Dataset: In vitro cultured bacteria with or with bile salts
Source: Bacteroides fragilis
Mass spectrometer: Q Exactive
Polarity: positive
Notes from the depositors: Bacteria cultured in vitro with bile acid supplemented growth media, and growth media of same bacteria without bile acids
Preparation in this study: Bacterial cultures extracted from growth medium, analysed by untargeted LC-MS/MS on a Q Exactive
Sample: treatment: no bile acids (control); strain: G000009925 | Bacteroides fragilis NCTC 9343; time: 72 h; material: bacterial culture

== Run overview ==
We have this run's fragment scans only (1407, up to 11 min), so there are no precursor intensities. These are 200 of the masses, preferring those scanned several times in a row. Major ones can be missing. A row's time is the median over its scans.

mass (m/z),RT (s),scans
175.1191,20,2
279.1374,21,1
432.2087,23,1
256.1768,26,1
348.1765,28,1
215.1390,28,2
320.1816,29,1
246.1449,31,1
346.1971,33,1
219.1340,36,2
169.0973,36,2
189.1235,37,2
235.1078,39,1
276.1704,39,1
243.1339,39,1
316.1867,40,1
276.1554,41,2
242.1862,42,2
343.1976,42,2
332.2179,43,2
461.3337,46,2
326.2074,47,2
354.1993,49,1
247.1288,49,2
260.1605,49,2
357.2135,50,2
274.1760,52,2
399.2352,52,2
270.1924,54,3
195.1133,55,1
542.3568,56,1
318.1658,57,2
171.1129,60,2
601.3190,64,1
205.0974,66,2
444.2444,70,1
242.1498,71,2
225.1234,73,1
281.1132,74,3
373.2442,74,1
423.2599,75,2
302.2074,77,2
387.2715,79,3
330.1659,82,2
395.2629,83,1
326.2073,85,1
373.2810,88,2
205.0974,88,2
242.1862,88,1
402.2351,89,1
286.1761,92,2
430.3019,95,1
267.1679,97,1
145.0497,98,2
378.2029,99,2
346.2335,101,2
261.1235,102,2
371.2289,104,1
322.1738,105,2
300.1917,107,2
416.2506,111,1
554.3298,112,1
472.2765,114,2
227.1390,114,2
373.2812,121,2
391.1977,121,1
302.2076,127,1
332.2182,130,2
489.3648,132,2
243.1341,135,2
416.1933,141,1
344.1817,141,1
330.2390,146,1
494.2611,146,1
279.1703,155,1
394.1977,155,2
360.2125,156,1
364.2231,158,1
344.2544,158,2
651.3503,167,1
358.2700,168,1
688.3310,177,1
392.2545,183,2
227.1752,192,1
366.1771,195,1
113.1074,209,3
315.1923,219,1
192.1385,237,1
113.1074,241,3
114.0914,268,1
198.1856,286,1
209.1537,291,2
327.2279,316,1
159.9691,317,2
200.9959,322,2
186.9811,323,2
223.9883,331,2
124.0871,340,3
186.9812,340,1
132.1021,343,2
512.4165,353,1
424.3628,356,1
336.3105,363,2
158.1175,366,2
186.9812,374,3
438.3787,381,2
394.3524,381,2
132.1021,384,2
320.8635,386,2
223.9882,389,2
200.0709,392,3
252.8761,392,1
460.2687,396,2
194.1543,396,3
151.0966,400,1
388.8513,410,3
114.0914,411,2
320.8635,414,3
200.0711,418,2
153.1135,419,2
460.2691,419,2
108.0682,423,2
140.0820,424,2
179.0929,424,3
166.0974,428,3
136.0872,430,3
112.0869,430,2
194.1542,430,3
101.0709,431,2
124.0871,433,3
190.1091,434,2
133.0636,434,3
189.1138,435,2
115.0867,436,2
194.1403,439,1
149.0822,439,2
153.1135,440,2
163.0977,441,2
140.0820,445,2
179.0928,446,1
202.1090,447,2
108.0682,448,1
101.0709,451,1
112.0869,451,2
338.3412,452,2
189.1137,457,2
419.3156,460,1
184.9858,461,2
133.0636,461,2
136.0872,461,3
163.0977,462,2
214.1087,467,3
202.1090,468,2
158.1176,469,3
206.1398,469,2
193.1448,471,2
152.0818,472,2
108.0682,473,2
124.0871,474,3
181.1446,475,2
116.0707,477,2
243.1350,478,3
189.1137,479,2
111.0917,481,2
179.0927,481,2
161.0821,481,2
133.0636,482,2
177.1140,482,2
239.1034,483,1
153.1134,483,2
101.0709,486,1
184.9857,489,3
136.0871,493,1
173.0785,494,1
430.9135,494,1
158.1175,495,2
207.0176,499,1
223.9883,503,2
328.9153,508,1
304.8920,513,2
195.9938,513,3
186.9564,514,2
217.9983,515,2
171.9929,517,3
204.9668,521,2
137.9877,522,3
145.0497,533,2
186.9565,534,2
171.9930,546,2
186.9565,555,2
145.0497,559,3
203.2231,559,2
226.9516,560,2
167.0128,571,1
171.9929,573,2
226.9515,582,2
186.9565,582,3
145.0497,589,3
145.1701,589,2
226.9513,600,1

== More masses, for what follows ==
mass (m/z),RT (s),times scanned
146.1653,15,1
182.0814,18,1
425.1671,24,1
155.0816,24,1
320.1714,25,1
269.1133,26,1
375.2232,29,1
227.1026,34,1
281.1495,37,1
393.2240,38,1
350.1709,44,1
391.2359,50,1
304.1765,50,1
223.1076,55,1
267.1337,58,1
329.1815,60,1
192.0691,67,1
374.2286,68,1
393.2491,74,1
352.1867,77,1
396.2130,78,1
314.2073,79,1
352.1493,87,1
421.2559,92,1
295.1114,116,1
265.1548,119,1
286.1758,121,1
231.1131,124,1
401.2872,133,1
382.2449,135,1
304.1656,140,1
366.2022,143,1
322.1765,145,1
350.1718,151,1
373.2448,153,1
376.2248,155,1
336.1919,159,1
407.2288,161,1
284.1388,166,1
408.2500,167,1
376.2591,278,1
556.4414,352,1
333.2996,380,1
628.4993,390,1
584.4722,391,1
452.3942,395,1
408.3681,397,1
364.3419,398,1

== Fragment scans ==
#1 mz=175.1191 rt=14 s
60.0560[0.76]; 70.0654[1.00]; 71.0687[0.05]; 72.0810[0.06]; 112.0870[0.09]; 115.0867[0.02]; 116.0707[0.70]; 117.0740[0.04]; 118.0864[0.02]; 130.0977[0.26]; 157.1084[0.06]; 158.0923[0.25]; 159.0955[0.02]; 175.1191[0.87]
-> Arginine, C6H14N4O2, [M+H]+, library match (level 2). SMILES N=C(N)NCCCC(N)C(=O)O. Compound class: Carboxylic acids and derivatives.
Peaks: 175.1191 = C6H15N4O2+ (precursor); 158.0923 = C6H12N3O2+ (NH3 lost); 157.1084 = C6H13N4O+ (H2O lost); 130.0977 = C5H12N3O+ (CH3NO lost); 116.0707 = C5H10NO2+ from *CCCC(N)C(=O)O; 115.0867 = C5H11N2O+ (CH4N2O lost); 112.0870 = C5H10N3+ (CH5NO2 lost); 72.0810 = C4H10N+; 70.0654 = C4H8N+

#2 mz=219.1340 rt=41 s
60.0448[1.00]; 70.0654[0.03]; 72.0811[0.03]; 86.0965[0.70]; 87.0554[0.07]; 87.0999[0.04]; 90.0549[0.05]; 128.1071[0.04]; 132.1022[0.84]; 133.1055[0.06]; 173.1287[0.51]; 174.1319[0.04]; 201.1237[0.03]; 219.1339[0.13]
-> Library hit: Serylleucine; C9H18N2O4; [M+H]+; CC(C)CC(NC(=O)C(N)CO)C(=O)O. A positional isomer or stereoisomer could give the same spectrum. Compound class: Carboxylic acids and derivatives.
Peaks: 219.1339 = C9H19N2O4+ (precursor); 201.1237 = C9H17N2O3+ (H2O lost); 173.1287 = C8H17N2O2+ (CH2O2 lost); 132.1022 = C6H14NO2+ (C3H5NO2 lost); 128.1071 = C7H14NO+ (C2H5NO3 lost); 90.0549 = C3H8NO2+; 87.0554 = C3H7N2O+; 86.0965 = C5H12N+; 72.0811 = C4H10N+; 70.0654 = C4H8N+; 60.0448 = C2H6NO+

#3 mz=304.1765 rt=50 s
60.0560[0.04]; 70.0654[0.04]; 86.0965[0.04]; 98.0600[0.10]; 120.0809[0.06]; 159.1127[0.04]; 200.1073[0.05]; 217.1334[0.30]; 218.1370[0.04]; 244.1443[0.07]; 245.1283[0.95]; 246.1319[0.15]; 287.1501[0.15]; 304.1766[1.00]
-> [M+H]+ of C15H21N5O2; probably N=C(N)NCCCC1NC(=O)C(Cc2ccccc2)NC1=O or a near isomer. Estimated probability 0.76. Class: Carboxylic acids and derivatives.
Peaks: 304.1766 = C15H22N5O2+ (precursor); 287.1501 = C15H19N4O2+ (NH3 lost); 245.1283 = C14H17N2O2+ (CH5N3 lost); 244.1443 = C14H18N3O+ (CH4N2O lost); 217.1334 = C13H17N2O+ (C2H5N3O lost); 200.1073 = C13H14NO+; 120.0809 = C8H10N+; 98.0600 = C5H8NO+; 86.0965 = C5H12N+; 70.0654 = C4H8N+

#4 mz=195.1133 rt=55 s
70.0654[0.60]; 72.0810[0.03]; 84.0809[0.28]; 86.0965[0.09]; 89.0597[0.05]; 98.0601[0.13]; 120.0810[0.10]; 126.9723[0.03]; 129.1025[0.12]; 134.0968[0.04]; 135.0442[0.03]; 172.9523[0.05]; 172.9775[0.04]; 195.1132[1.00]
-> [M+H]+ of C10H14N2O2; a weak lead is O=C1C2CCCN2C(=O)C2CCCN12 or something close to it. Estimated probability 0.61. Class: Carboxylic acids and derivatives.
Peaks: 195.1132 = C10H15N2O2+ (precursor); 135.0442 = C8H7O2+ (C2H8N2 lost); 134.0968 = C9H12N+ (CH3NO2 lost); 129.1025 = C6H13N2O+ (C4H2O lost); 120.0810 = C8H10N+ (C2H5NO2 lost); 98.0601 = C5H8NO+ (C5H7NO lost); 86.0965 = C5H12N+; 84.0809 = C5H10N+; 72.0810 = C4H10N+; 70.0654 = C4H8N+

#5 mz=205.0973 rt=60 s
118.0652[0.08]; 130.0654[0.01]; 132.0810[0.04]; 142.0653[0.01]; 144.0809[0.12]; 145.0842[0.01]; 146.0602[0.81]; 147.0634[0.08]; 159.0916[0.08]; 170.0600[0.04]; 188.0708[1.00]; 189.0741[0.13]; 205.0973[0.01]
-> Tryptophan, C11H12N2O2, [M+H]+, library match (level 2). SMILES OC(=O)C(N)Cc1c[nH]c2ccccc12 Ambiguous: O=C(O)CNCc1c[nH]c2ccccc12 fits too. Class: Organoheterocyclic compounds / Indoles and derivatives.
Peaks: 205.0973 = C11H13N2O2+ (precursor); 188.0708 = C11H10NO2+ (NH3 lost); 170.0600 = C11H8NO+ (H2O + NH3 lost); 159.0916 = C10H11N2+ (CH2O2 lost); 146.0602 = C9H8NO+ (C2H5NO lost); 144.0809 = C10H10N+ (CH3NO2 lost); 142.0653 = C10H8N+ (CH5NO2 lost); 132.0810 = C9H10N+ (C2H3NO2 lost); 130.0654 = C9H8N+ (C2H5NO2 lost); 118.0652 = C8H8N+ (C3H5NO2 lost)

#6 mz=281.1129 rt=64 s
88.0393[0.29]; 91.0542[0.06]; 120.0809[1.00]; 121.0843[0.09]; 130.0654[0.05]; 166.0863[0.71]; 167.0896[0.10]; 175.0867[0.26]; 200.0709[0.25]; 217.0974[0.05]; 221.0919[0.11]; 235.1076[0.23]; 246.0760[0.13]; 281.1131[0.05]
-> [M+H]+ of Asp-Phe (C13H16N2O5); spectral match. NC(CC(=O)O)C(O)=NC(Cc1ccccc1)C(=O)O. Belongs to Carboxylic acids and derivatives.
Peaks: 281.1131 = C13H17N2O5+ (precursor); 246.0760 = C13H12NO4+ (H2O + NH3 lost); 235.1076 = C12H15N2O3+ (CH2O2 lost); 221.0919 = C11H13N2O3+ from *C(N)C(O)=NC(Cc1ccccc1)C(=O)O; 217.0974 = C12H13N2O2+ (CH2O2 + H2O lost); 200.0709 = C12H10NO2+; 175.0867 = C10H11N2O+; 166.0863 = C9H12NO2+; 130.0654 = C9H8N+; 120.0809 = C8H10N+ phenylalanine immonium; 91.0542 = C7H7+ benzyl/tropylium; 88.0393 = C3H6NO2+

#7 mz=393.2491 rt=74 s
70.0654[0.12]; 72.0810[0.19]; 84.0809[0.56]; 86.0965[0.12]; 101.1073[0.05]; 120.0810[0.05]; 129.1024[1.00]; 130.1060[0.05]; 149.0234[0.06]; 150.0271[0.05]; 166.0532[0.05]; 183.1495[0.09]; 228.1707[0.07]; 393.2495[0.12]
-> [M+H]+ of C20H32N4O4; a weak lead is Val-Lys-Phe, CC(C)C(N)C(=O)NC(CCCCN)C(=O)NC(Cc1ccccc1)C(=O)O or something close to it. Estimated probability 0.53. Class: Polypeptides.
Peaks: 393.2495 = C20H33N4O4+ (precursor); 228.1707 = C11H22N3O2+; 183.1495 = C10H19N2O+; 149.0234 = C8H5O3+; 129.1024 = C6H13N2O+; 120.0810 = C8H10N+; 101.1073 = C5H13N2+; 86.0965 = C5H12N+; 84.0809 = C5H10N+; 72.0810 = C4H10N+; 70.0654 = C4H8N+
Chance of each structure for C20H32N4O4 [M+H]+: Val-Lys-Phe, CC(C)C(N)C(=O)NC(CCCCN)C(=O)NC(Cc1ccccc1)C(=O)O 43%; none of these 57%

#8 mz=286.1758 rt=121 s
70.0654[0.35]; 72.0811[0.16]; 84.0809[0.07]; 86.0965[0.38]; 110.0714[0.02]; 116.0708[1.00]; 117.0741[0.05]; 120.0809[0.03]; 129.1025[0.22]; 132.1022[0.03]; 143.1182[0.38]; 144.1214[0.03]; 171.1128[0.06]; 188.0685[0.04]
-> [M+H]+ of C13H23N3O4; a weak lead is Gly-Ile-Pro, CCC(C)C(NC(=O)CN)C(=O)N1CCCC1C(=O)O or something close to it. Estimated probability 0.50. Class: Carboxylic acids and derivatives.
Peaks: 171.1128 = C8H15N2O2+; 143.1182 = C7H15N2O+; 129.1025 = C6H13N2O+; 116.0708 = C5H10NO2+; 86.0965 = C5H12N+; 84.0809 = C5H10N+; 72.0811 = C4H10N+; 70.0654 = C4H8N+

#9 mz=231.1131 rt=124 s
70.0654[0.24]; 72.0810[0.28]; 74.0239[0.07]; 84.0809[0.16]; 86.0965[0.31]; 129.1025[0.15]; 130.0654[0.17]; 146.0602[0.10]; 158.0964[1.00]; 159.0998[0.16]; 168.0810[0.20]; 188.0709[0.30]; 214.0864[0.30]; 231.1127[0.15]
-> Formula C13H14N2O2, ion [M+H]+. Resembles Tetrahydroharman-3-carboxylic acid (C1c2c([nH]c3ccccc23)C(C)NC1C(=O)O) but not peak for peak; possibly an isomer. (Alkaloids and derivatives > Harmala alkaloids).
Peaks: 231.1127 = C13H15N2O2+ (precursor); 214.0864 = C13H12NO2+ (NH3 lost); 188.0709 = C11H10NO2+ (C2H5N lost); 168.0810 = C12H10N+ (CH5NO2 lost); 158.0964 = C11H12N+ (C2H3NO2 lost); 146.0602 = C9H8NO+ (C4H7NO lost); 130.0654 = C9H8N+; 74.0239 = C2H4NO2+

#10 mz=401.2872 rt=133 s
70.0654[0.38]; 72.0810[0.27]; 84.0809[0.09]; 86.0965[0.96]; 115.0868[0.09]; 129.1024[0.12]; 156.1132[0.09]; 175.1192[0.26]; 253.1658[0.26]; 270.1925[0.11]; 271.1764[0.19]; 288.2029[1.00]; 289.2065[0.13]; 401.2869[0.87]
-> [M+H]+ of C18H36N6O4; a weak lead is Ile-Arg-Leu, CCC(C)C(N)C(=O)NC(CCCN=C(N)N)C(=O)NC(CC(C)C)C(=O)O or something close to it. Estimated probability 0.52. Class: Polypeptides.
Peaks: 401.2869 = C18H37N6O4+ (precursor); 288.2029 = C12H26N5O3+; 271.1764 = C12H23N4O3+; 270.1925 = C12H24N5O2+; 253.1658 = C12H21N4O2+; 175.1192 = C6H15N4O2+; 156.1132 = C7H14N3O+; 129.1024 = C6H13N2O+; 115.0868 = C5H11N2O+; 86.0965 = C5H12N+; 84.0809 = C5H10N+; 72.0810 = C4H10N+; 70.0654 = C4H8N+

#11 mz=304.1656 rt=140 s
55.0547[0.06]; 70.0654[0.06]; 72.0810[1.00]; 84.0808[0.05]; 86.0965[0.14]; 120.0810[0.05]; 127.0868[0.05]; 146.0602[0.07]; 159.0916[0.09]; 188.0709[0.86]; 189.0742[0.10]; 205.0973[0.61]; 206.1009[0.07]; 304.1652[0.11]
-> [M+H]+ of Val-trp (C16H21N3O3); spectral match. CC(C)C(N)C(=O)NC(Cc1c[nH]c2ccccc12)C(=O)O. Belongs to Organic acids and derivatives > Carboxylic acids and derivatives.
Peaks: 304.1652 = C16H22N3O3+ (precursor); 205.0973 = C11H13N2O2+ from *NC(Cc1c[nH]c2ccccc12)C(=O)O; 188.0709 = C11H10NO2+ from *C(Cc1c[nH]c2ccccc12)C(=O)O; 159.0916 = C10H11N2+ tryptophan immonium; 146.0602 = C9H8NO+; 127.0868 = C6H11N2O+; 120.0810 = C8H10N+; 86.0965 = C5H12N+; 84.0808 = C5H10N+; 72.0810 = C4H10N+ valine immonium; 70.0654 = C4H8N+; 55.0547 = C4H7+

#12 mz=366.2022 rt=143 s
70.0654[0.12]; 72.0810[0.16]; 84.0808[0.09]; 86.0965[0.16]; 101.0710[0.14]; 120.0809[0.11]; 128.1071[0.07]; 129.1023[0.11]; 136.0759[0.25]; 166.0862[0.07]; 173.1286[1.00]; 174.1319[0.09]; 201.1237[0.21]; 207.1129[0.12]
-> [M+H]+ of C18H27N3O5; a weak lead is Thr-Val-Phe, CC(C)C(NC(=O)C(N)C(C)O)C(=O)NC(Cc1ccccc1)C(=O)O or something close to it. Estimated probability 0.60. Class: Polypeptides.
Peaks: 207.1129 = C11H15N2O2+; 201.1237 = C9H17N2O3+; 173.1286 = C8H17N2O2+; 166.0862 = C9H12NO2+; 136.0759 = C8H10NO+; 129.1023 = C6H13N2O+; 128.1071 = C7H14NO+; 120.0809 = C8H10N+; 101.0710 = C4H9N2O+; 86.0965 = C5H12N+; 84.0808 = C5H10N+; 72.0810 = C4H10N+; 70.0654 = C4H8N+

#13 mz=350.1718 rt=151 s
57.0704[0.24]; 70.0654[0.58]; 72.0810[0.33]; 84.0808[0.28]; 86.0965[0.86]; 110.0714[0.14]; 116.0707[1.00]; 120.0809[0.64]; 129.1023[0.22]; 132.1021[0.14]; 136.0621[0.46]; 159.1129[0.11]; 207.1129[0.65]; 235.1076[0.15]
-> [M+H]+ of C17H23N3O5; a weak lead is Ser-Phe-Pro, NC(CO)C(=O)NC(Cc1ccccc1)C(=O)N1CCCC1C(=O)O or something close to it. Estimated probability 0.52. Class: Carboxylic acids and derivatives.
Peaks: 235.1076 = C12H15N2O3+; 207.1129 = C11H15N2O2+; 159.1129 = C7H15N2O2+; 132.1021 = C6H14NO2+; 129.1023 = C6H13N2O+; 120.0809 = C8H10N+; 116.0707 = C5H10NO2+; 110.0714 = C5H8N3+; 86.0965 = C5H12N+; 84.0808 = C5H10N+; 72.0810 = C4H10N+; 70.0654 = C4H8N+; 57.0704 = C4H9+
Chance of each structure for C17H23N3O5 [M+H]+: Ser-Phe-Pro, NC(CO)C(=O)NC(Cc1ccccc1)C(=O)N1CCCC1C(=O)O 47%; none of these 53%

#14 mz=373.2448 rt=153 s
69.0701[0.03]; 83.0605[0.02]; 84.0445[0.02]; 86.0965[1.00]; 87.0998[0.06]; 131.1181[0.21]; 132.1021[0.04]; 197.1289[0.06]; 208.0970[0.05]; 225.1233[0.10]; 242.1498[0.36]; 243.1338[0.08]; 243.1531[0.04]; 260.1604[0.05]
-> [M+H]+ of C17H32N4O5; a weak lead is Gln-Leu-Ile, CCC(C)C(NC(=O)C(CC(C)C)NC(=O)C(N)CCC(N)=O)C(=O)O or something close to it. Estimated probability 0.51.
Peaks: 260.1604 = C11H22N3O4+; 243.1338 = C11H19N2O4+; 242.1498 = C11H20N3O3+; 225.1233 = C11H17N2O3+; 197.1289 = C10H17N2O2+; 132.1021 = C6H14NO2+; 131.1181 = C6H15N2O+; 86.0965 = C5H12N+

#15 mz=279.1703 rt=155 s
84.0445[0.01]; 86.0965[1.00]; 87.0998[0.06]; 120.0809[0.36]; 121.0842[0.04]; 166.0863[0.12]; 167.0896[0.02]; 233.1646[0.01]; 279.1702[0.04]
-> [M+H]+ of C15H22N2O3; a weak lead is H-Leu-Phe-OH, CC(C)CC(N)C(=O)NC(Cc1ccccc1)C(=O)O or something close to it. Estimated probability 0.53. Class: Carboxylic acids and derivatives.
Peaks: 279.1702 = C15H23N2O3+ (precursor); 166.0863 = C9H12NO2+; 120.0809 = C8H10N+; 86.0965 = C5H12N+

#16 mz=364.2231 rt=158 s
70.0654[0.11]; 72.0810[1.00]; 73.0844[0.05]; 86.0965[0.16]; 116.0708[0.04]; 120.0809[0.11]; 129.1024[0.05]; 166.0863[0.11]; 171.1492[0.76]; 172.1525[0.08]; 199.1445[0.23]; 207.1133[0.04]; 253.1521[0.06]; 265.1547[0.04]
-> [M+H]+ of C19H29N3O4; probably Val-Val-Phe, CC(C)C(N)C(=O)NC(C(=O)NC(Cc1ccccc1)C(=O)O)C(C)C or a near isomer. Estimated probability 0.74. Class: Polypeptides.
Peaks: 265.1547 = C14H21N2O3+ (C5H9NO lost); 199.1445 = C10H19N2O2+; 171.1492 = C9H19N2O+; 166.0863 = C9H12NO2+; 129.1024 = C6H13N2O+; 120.0809 = C8H10N+; 116.0708 = C5H10NO2+; 86.0965 = C5H12N+; 72.0810 = C4H10N+; 70.0654 = C4H8N+

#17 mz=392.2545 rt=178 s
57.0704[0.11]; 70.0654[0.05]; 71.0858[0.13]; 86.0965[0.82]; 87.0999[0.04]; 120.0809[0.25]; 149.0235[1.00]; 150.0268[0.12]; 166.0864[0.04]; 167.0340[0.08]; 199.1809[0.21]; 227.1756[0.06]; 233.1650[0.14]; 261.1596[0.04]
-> [M+H]+ of C21H33N3O4; a weak lead is Leu-Leu-Phe, CC(C)CC(N)C(=O)NC(CC(C)C)C(=O)NC(Cc1ccccc1)C(=O)O or something close to it. Estimated probability 0.52. Class: Polypeptides.
Peaks: 233.1650 = C14H21N2O+; 227.1756 = C12H23N2O2+; 199.1809 = C11H23N2O+; 167.0340 = C8H7O4+; 149.0235 = C8H5O3+; 120.0809 = C8H10N+; 86.0965 = C5H12N+; 71.0858 = C5H11+; 70.0654 = C4H8N+; 57.0704 = C4H9+
Chance of each structure for C21H33N3O4 [M+H]+: Leu-Leu-Phe, CC(C)CC(N)C(=O)NC(CC(C)C)C(=O)NC(Cc1ccccc1)C(=O)O 23%; Leu-Ile-Phe, CCC(C)C(NC(=O)C(N)CC(C)C)C(=O)NC(Cc1ccccc1)C(=O)O 10%; Ile-Leu-Phe, CCC(C)C(N)C(=O)NC(CC(C)C)C(=O)NC(Cc1ccccc1)C(=O)O 6%; Ile-Ile-Phe, CCC(C)C(N)C(=O)NC(C(=O)NC(Cc1ccccc1)C(=O)O)C(C)CC 6%; none of these 55%

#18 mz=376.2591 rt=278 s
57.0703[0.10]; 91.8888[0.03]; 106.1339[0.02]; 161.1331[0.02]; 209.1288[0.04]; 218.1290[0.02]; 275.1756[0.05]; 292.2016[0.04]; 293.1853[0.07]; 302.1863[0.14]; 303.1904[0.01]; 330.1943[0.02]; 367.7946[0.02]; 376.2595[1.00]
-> [M+H]+ of C21H33N3O3, probably CC(C)(C)C(=O)Nc1cc(NC(=O)C(C)(C)C)cc(NC(=O)C(C)(C)C)c1. Estimated probability 0.74.
Peaks: 376.2595 = C21H34N3O3+ (precursor); 330.1943 = C19H26N2O3+•; 302.1863 = C17H24N3O2+ (C4H10O lost); 293.1853 = C16H25N2O3+ (C5H9N lost); 292.2016 = C16H26N3O2+ from *Nc1cc(NC(=O)C(C)(C)C)cc(NC(=O)C(C)(C)C)c1; 275.1756 = C16H23N2O2+ from *c1cc(NC(=O)C(C)(C)C)cc(NC(=O)C(C)(C)C)c1; 218.1290 = C12H16N3O+; 209.1288 = C11H17N2O2+; 161.1331 = C12H17+; 57.0703 = C4H9+ from *C(C)(C)C
Chance of each structure for C21H33N3O3 [M+H]+: CC(C)(C)C(=O)Nc1cc(NC(=O)C(C)(C)C)cc(NC(=O)C(C)(C)C)c1 74%; none of these 26%

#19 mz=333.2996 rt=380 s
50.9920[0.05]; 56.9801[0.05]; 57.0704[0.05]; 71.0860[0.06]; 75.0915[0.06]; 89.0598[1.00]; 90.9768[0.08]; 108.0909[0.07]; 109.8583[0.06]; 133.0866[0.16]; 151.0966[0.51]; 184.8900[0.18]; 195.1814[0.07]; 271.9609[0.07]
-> [M+H]+ of C19H40O4; a weak lead is 2-[2-(2-tridecoxyethoxy)ethoxy]ethanol, CCCCCCCCCCCCCOCCOCCOCCO or something close to it. Estimated probability 0.67. Class: Organooxygen compounds.
Peaks: 151.0966 = C6H15O4+; 71.0860 = C5H11+; 57.0704 = C4H9+

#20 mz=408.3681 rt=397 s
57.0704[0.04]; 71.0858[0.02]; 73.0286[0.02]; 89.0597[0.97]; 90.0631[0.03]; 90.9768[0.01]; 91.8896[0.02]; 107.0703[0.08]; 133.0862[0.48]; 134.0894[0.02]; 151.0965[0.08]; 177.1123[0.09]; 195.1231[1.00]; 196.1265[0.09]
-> [M+NH4]+ of C22H46O5; a weak lead is 2-[2-[2-(2-tetradecoxyethoxy)ethoxy]ethoxy]ethanol, CCCCCCCCCCCCCCOCCOCCOCCOCCO or something close to it. Estimated probability 0.64. Class: Organooxygen compounds.
Peaks: 195.1231 = C8H19O5+; 151.0965 = C6H15O4+; 107.0703 = C4H11O3+

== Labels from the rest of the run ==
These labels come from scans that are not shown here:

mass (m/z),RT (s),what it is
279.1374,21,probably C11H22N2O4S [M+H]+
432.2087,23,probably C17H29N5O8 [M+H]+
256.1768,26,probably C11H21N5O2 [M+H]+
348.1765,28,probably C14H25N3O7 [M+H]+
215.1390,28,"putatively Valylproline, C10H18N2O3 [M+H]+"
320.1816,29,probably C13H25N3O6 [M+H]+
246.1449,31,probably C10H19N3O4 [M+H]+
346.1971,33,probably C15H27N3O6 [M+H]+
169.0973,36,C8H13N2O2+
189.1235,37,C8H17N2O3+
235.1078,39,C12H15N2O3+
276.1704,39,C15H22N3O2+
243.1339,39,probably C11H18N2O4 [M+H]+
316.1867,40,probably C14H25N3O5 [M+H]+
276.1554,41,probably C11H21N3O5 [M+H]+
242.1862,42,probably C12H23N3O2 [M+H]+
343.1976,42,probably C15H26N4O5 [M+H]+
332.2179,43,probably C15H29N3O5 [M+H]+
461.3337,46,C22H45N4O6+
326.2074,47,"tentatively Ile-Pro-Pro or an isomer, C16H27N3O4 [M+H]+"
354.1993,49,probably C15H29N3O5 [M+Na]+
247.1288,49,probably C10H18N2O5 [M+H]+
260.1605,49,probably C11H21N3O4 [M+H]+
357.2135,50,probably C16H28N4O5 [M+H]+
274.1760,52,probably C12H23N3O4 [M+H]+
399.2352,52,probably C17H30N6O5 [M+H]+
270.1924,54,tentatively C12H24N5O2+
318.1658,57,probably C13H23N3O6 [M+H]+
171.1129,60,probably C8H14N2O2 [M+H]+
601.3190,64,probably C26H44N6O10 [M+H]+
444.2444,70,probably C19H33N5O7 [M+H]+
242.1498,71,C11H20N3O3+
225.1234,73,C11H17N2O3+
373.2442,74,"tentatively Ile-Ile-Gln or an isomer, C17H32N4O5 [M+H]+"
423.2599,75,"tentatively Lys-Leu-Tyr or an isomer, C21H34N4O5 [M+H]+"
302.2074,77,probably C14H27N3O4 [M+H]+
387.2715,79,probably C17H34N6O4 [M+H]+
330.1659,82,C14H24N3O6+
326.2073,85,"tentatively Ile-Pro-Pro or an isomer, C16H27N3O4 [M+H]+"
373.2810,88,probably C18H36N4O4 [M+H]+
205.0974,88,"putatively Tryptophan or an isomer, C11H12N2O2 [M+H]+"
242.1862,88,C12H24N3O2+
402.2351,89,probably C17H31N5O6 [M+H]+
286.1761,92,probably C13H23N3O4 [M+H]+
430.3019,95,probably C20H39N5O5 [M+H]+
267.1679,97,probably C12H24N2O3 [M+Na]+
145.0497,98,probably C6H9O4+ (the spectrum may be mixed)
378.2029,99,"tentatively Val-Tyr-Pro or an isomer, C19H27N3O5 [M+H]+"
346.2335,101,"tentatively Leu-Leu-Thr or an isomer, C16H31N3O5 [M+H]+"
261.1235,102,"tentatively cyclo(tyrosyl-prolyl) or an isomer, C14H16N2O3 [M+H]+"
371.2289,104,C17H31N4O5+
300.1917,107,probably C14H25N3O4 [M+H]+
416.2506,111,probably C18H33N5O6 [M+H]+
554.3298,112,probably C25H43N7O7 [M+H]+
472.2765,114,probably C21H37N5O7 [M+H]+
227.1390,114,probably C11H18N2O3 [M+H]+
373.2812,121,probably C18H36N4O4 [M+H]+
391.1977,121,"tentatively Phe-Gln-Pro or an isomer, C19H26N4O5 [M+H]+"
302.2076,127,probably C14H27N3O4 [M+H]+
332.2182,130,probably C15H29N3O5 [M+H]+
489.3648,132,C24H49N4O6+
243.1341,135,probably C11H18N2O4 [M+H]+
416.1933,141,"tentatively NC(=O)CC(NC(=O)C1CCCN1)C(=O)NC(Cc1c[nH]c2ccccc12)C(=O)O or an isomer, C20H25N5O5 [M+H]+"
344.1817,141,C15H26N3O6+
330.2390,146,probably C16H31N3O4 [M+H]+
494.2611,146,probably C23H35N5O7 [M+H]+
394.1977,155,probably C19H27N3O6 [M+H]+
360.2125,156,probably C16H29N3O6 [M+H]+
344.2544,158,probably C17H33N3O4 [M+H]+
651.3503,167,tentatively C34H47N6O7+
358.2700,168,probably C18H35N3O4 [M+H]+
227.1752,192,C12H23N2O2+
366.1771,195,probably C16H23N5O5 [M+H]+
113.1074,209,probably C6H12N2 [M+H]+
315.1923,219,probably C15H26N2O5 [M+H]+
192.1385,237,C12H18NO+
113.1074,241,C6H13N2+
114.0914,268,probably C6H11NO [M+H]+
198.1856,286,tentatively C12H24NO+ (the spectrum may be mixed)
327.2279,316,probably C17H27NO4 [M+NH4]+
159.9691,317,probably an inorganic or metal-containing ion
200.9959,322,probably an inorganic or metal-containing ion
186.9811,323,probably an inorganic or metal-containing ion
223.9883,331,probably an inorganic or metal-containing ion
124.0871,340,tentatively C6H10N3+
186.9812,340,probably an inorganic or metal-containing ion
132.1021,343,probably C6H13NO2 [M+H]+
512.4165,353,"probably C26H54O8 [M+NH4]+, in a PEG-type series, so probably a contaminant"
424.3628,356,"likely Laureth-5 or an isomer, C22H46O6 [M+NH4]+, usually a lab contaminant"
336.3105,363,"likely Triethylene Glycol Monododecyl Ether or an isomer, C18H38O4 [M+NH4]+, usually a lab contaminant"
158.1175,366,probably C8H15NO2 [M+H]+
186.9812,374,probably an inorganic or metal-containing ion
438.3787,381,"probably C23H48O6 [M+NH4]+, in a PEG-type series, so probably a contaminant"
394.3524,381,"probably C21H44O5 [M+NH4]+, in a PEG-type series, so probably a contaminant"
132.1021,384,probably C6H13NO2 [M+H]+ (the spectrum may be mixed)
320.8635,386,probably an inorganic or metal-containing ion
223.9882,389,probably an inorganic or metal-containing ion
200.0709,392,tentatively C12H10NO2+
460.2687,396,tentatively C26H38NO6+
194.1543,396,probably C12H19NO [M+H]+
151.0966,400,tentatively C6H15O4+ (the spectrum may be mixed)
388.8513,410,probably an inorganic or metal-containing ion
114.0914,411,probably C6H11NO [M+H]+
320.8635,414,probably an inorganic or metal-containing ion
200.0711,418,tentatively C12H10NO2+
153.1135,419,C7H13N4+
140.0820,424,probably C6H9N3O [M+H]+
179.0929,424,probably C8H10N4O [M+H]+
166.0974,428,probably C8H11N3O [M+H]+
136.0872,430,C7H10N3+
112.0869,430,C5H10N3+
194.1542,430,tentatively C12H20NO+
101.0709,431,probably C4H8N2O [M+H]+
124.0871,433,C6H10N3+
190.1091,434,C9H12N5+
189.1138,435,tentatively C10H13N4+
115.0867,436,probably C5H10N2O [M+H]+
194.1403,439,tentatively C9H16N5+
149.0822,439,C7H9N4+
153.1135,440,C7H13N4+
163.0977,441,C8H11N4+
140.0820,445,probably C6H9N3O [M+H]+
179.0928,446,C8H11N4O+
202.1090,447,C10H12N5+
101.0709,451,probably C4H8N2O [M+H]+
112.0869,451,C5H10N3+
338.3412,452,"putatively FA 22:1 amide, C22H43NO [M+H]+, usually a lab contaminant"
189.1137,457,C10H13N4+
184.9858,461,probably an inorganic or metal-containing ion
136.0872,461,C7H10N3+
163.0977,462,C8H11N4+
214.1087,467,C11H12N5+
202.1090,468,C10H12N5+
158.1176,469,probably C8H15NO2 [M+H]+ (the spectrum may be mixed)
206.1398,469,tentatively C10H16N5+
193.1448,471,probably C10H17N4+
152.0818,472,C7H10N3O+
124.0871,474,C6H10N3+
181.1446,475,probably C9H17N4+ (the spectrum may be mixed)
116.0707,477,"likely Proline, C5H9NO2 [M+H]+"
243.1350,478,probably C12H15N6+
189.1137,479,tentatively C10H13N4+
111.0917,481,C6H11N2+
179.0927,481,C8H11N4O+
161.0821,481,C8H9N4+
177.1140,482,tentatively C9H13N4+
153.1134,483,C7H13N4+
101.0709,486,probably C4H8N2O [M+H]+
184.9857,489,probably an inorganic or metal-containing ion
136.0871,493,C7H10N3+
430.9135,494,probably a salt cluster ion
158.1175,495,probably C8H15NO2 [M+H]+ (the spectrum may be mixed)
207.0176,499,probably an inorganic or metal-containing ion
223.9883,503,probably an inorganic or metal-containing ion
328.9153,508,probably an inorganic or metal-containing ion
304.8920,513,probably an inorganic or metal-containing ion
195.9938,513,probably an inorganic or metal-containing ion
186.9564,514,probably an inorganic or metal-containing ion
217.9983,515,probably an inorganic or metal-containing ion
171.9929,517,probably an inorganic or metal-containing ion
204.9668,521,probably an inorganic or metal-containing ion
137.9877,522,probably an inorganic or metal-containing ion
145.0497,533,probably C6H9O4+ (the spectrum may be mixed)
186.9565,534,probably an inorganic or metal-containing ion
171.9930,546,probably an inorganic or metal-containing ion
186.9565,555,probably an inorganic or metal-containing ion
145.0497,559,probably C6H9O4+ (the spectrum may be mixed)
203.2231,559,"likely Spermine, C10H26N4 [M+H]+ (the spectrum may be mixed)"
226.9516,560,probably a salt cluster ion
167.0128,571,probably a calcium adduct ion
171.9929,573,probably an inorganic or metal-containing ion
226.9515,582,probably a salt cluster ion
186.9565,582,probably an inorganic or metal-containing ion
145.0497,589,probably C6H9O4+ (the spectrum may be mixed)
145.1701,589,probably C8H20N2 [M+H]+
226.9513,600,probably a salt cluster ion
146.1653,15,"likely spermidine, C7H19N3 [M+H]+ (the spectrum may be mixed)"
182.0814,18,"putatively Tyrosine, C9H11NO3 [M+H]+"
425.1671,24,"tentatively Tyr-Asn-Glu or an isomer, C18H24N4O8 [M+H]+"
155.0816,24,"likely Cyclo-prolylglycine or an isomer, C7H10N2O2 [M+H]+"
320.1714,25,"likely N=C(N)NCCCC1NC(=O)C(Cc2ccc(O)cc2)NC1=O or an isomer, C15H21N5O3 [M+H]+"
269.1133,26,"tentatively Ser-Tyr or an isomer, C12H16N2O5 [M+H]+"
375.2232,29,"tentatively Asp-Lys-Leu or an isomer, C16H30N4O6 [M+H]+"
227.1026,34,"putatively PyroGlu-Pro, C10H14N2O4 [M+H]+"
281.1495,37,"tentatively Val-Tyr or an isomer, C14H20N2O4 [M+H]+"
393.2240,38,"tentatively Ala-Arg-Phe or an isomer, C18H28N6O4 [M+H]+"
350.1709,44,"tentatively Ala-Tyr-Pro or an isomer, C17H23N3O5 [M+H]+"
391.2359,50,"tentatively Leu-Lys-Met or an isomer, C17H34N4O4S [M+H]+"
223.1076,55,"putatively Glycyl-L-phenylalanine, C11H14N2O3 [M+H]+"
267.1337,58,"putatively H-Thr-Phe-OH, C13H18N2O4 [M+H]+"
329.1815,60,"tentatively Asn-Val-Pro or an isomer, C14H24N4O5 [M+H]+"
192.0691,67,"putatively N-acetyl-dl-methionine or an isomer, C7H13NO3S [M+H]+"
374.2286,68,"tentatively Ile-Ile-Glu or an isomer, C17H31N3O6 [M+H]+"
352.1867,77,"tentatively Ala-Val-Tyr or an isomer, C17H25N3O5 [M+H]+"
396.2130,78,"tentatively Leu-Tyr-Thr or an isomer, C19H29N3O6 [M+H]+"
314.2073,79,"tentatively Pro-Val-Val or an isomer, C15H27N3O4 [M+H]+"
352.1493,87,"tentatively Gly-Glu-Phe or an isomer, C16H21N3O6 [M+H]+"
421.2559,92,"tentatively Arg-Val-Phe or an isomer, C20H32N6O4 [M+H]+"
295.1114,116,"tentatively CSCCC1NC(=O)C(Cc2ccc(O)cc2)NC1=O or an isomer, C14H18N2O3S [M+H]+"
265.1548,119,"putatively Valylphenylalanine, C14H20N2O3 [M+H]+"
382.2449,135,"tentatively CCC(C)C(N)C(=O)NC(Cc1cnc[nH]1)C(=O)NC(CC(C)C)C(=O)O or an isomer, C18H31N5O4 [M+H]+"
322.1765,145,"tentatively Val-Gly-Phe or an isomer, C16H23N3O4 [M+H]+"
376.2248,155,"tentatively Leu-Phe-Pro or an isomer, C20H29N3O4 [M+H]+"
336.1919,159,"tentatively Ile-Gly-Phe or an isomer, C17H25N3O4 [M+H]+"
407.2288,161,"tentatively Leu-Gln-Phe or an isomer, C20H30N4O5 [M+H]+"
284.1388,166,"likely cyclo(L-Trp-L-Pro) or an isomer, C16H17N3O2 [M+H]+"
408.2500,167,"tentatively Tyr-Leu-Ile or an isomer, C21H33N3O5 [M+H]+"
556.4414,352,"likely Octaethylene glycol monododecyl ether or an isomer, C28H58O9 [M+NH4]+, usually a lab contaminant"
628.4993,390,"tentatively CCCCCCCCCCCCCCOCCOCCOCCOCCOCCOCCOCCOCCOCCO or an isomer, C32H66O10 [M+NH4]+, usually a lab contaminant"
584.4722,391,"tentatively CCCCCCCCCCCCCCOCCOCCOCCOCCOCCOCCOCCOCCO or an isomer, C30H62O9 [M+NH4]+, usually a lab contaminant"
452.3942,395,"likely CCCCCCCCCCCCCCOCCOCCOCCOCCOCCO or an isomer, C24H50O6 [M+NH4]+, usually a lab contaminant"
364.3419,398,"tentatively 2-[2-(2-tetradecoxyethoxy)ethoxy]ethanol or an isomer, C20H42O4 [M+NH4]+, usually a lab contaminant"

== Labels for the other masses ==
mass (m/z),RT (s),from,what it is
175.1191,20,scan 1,"putatively Arginine, C6H14N4O2 [M+H]+"
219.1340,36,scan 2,"putatively Serylleucine or an isomer, C9H18N2O4 [M+H]+"
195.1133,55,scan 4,"tentatively O=C1C2CCCN2C(=O)C2CCCN12 or an isomer, C10H14N2O2 [M+H]+"
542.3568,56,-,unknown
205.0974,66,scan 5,"putatively Tryptophan or an isomer, C11H12N2O2 [M+H]+"
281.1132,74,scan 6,"putatively Asp-Phe, C13H16N2O5 [M+H]+"
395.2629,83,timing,probably [M+Na]+ of the molecule that gives 373.2810 (C18H36N4O4)
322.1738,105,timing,probably [M+Na]+ of the molecule that gives 300.1917 (C14H25N3O4)
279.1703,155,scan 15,"tentatively H-Leu-Phe-OH or an isomer, C15H22N2O3 [M+H]+"
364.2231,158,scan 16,"likely Val-Val-Phe or an isomer, C19H29N3O4 [M+H]+"
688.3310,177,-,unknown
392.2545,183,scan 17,"tentatively Leu-Leu-Phe or an isomer, C21H33N3O4 [M+H]+"
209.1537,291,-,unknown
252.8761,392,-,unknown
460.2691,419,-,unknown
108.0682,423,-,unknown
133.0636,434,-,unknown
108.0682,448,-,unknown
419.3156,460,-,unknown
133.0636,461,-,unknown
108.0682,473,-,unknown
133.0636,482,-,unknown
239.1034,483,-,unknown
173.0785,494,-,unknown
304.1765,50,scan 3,"likely N=C(N)NCCCC1NC(=O)C(Cc2ccccc2)NC1=O or an isomer, C15H21N5O2 [M+H]+"
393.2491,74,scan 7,"tentatively Val-Lys-Phe or an isomer, C20H32N4O4 [M+H]+"
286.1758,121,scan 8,"tentatively Gly-Ile-Pro or an isomer, C13H23N3O4 [M+H]+"
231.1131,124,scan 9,"tentatively Tetrahydroharman-3-carboxylic acid or an isomer, C13H14N2O2 [M+H]+"
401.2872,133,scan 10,"tentatively Ile-Arg-Leu or an isomer, C18H36N6O4 [M+H]+"
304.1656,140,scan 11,"putatively Val-trp, C16H21N3O3 [M+H]+"
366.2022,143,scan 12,"tentatively Thr-Val-Phe or an isomer, C18H27N3O5 [M+H]+"
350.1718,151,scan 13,"tentatively Ser-Phe-Pro or an isomer, C17H23N3O5 [M+H]+"
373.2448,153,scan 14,"tentatively Gln-Leu-Ile or an isomer, C17H32N4O5 [M+H]+"
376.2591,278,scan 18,"likely CC(C)(C)C(=O)Nc1cc(NC(=O)C(C)(C)C)cc(NC(=O)C(C)(C)C)c1, C21H33N3O3 [M+H]+, usually a lab contaminant"
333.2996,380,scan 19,"tentatively 2-[2-(2-tridecoxyethoxy)ethoxy]ethanol or an isomer, C19H40O4 [M+H]+, usually a lab contaminant"
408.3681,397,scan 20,"tentatively 2-[2-[2-(2-tetradecoxyethoxy)ethoxy]ethoxy]ethanol or an isomer, C22H46O5 [M+NH4]+, usually a lab contaminant"

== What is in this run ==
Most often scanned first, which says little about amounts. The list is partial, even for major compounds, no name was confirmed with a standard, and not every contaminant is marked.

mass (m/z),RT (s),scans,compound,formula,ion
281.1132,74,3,putatively Asp-Phe,C13H16N2O5,[M+H]+
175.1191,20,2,putatively Arginine,C6H14N4O2,[M+H]+
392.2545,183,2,tentatively Leu-Leu-Phe or an isomer,C21H33N3O4,[M+H]+
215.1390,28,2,putatively Valylproline,C10H18N2O3,[M+H]+
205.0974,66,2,putatively Tryptophan or an isomer,C11H12N2O2,[M+H]+
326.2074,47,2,tentatively Ile-Pro-Pro or an isomer,C16H27N3O4,[M+H]+
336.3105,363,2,"likely Triethylene Glycol Monododecyl Ether or an isomer, usually a lab contaminant",C18H38O4,[M+NH4]+
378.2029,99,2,tentatively Val-Tyr-Pro or an isomer,C19H27N3O5,[M+H]+
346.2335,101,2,tentatively Leu-Leu-Thr or an isomer,C16H31N3O5,[M+H]+
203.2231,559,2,likely Spermine (the spectrum may be mixed),C10H26N4,[M+H]+
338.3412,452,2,"putatively FA 22:1 amide, usually a lab contaminant",C22H43NO,[M+H]+
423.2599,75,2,tentatively Lys-Leu-Tyr or an isomer,C21H34N4O5,[M+H]+
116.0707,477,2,likely Proline,C5H9NO2,[M+H]+
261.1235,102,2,tentatively cyclo(tyrosyl-prolyl) or an isomer,C14H16N2O3,[M+H]+
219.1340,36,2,putatively Serylleucine or an isomer,C9H18N2O4,[M+H]+
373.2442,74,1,tentatively Ile-Ile-Gln or an isomer,C17H32N4O5,[M+H]+
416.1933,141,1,tentatively NC(=O)CC(NC(=O)C1CCCN1)C(=O)NC(Cc1c[nH]c2ccccc12)C(=O)O or an isomer,C20H25N5O5,[M+H]+
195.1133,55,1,tentatively O=C1C2CCCN2C(=O)C2CCCN12 or an isomer,C10H14N2O2,[M+H]+
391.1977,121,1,tentatively Phe-Gln-Pro or an isomer,C19H26N4O5,[M+H]+
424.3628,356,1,"likely Laureth-5 or an isomer, usually a lab contaminant",C22H46O6,[M+NH4]+
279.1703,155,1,tentatively H-Leu-Phe-OH or an isomer,C15H22N2O3,[M+H]+
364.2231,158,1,likely Val-Val-Phe or an isomer,C19H29N3O4,[M+H]+
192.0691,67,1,putatively N-acetyl-dl-methionine or an isomer,C7H13NO3S,[M+H]+
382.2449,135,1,tentatively CCC(C)C(N)C(=O)NC(Cc1cnc[nH]1)C(=O)NC(CC(C)C)C(=O)O or an isomer,C18H31N5O4,[M+H]+
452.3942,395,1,"likely CCCCCCCCCCCCCCOCCOCCOCCOCCOCCO or an isomer, usually a lab contaminant",C24H50O6,[M+NH4]+
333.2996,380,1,"tentatively 2-[2-(2-tridecoxyethoxy)ethoxy]ethanol or an isomer, usually a lab contaminant",C19H40O4,[M+H]+
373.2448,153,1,tentatively Gln-Leu-Ile or an isomer,C17H32N4O5,[M+H]+
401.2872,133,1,tentatively Ile-Arg-Leu or an isomer,C18H36N6O4,[M+H]+
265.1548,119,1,putatively Valylphenylalanine,C14H20N2O3,[M+H]+
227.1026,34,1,putatively PyroGlu-Pro,C10H14N2O4,[M+H]+
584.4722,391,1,"tentatively CCCCCCCCCCCCCCOCCOCCOCCOCCOCCOCCOCCOCCO or an isomer, usually a lab contaminant",C30H62O9,[M+NH4]+
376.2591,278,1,"likely CC(C)(C)C(=O)Nc1cc(NC(=O)C(C)(C)C)cc(NC(=O)C(C)(C)C)c1, usually a lab contaminant",C21H33N3O3,[M+H]+
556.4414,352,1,"likely Octaethylene glycol monododecyl ether or an isomer, usually a lab contaminant",C28H58O9,[M+NH4]+
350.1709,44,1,tentatively Ala-Tyr-Pro or an isomer,C17H23N3O5,[M+H]+
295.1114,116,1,tentatively CSCCC1NC(=O)C(Cc2ccc(O)cc2)NC1=O or an isomer,C14H18N2O3S,[M+H]+
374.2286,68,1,tentatively Ile-Ile-Glu or an isomer,C17H31N3O6,[M+H]+
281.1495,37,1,tentatively Val-Tyr or an isomer,C14H20N2O4,[M+H]+
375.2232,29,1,tentatively Asp-Lys-Leu or an isomer,C16H30N4O6,[M+H]+
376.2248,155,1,tentatively Leu-Phe-Pro or an isomer,C20H29N3O4,[M+H]+
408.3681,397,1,"tentatively 2-[2-[2-(2-tetradecoxyethoxy)ethoxy]ethoxy]ethanol or an isomer, usually a lab contaminant",C22H46O5,[M+NH4]+
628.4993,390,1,"tentatively CCCCCCCCCCCCCCOCCOCCOCCOCCOCCOCCOCCOCCOCCO or an isomer, usually a lab contaminant",C32H66O10,[M+NH4]+
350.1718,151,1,tentatively Ser-Phe-Pro or an isomer,C17H23N3O5,[M+H]+
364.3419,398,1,"tentatively 2-[2-(2-tetradecoxyethoxy)ethoxy]ethanol or an isomer, usually a lab contaminant",C20H42O4,[M+NH4]+
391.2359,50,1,tentatively Leu-Lys-Met or an isomer,C17H34N4O4S,[M+H]+
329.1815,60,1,tentatively Asn-Val-Pro or an isomer,C14H24N4O5,[M+H]+
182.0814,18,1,putatively Tyrosine,C9H11NO3,[M+H]+
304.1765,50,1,likely N=C(N)NCCCC1NC(=O)C(Cc2ccccc2)NC1=O or an isomer,C15H21N5O2,[M+H]+
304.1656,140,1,putatively Val-trp,C16H21N3O3,[M+H]+
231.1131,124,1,tentatively Tetrahydroharman-3-carboxylic acid or an isomer,C13H14N2O2,[M+H]+
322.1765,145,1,tentatively Val-Gly-Phe or an isomer,C16H23N3O4,[M+H]+
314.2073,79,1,tentatively Pro-Val-Val or an isomer,C15H27N3O4,[M+H]+
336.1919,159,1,tentatively Ile-Gly-Phe or an isomer,C17H25N3O4,[M+H]+
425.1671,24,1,tentatively Tyr-Asn-Glu or an isomer,C18H24N4O8,[M+H]+
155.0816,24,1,likely Cyclo-prolylglycine or an isomer,C7H10N2O2,[M+H]+
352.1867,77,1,tentatively Ala-Val-Tyr or an isomer,C17H25N3O5,[M+H]+
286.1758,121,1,tentatively Gly-Ile-Pro or an isomer,C13H23N3O4,[M+H]+
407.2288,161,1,tentatively Leu-Gln-Phe or an isomer,C20H30N4O5,[M+H]+
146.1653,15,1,likely spermidine (the spectrum may be mixed),C7H19N3,[M+H]+
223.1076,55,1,putatively Glycyl-L-phenylalanine,C11H14N2O3,[M+H]+
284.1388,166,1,likely cyclo(L-Trp-L-Pro) or an isomer,C16H17N3O2,[M+H]+
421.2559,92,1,tentatively Arg-Val-Phe or an isomer,C20H32N6O4,[M+H]+
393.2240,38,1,tentatively Ala-Arg-Phe or an isomer,C18H28N6O4,[M+H]+
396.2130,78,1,tentatively Leu-Tyr-Thr or an isomer,C19H29N3O6,[M+H]+
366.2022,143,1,tentatively Thr-Val-Phe or an isomer,C18H27N3O5,[M+H]+
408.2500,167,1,tentatively Tyr-Leu-Ile or an isomer,C21H33N3O5,[M+H]+
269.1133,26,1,tentatively Ser-Tyr or an isomer,C12H16N2O5,[M+H]+
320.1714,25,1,likely N=C(N)NCCCC1NC(=O)C(Cc2ccc(O)cc2)NC1=O or an isomer,C15H21N5O3,[M+H]+
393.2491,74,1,tentatively Val-Lys-Phe or an isomer,C20H32N4O4,[M+H]+
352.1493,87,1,tentatively Gly-Glu-Phe or an isomer,C16H21N3O6,[M+H]+
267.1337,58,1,putatively H-Thr-Phe-OH,C13H18N2O4,[M+H]+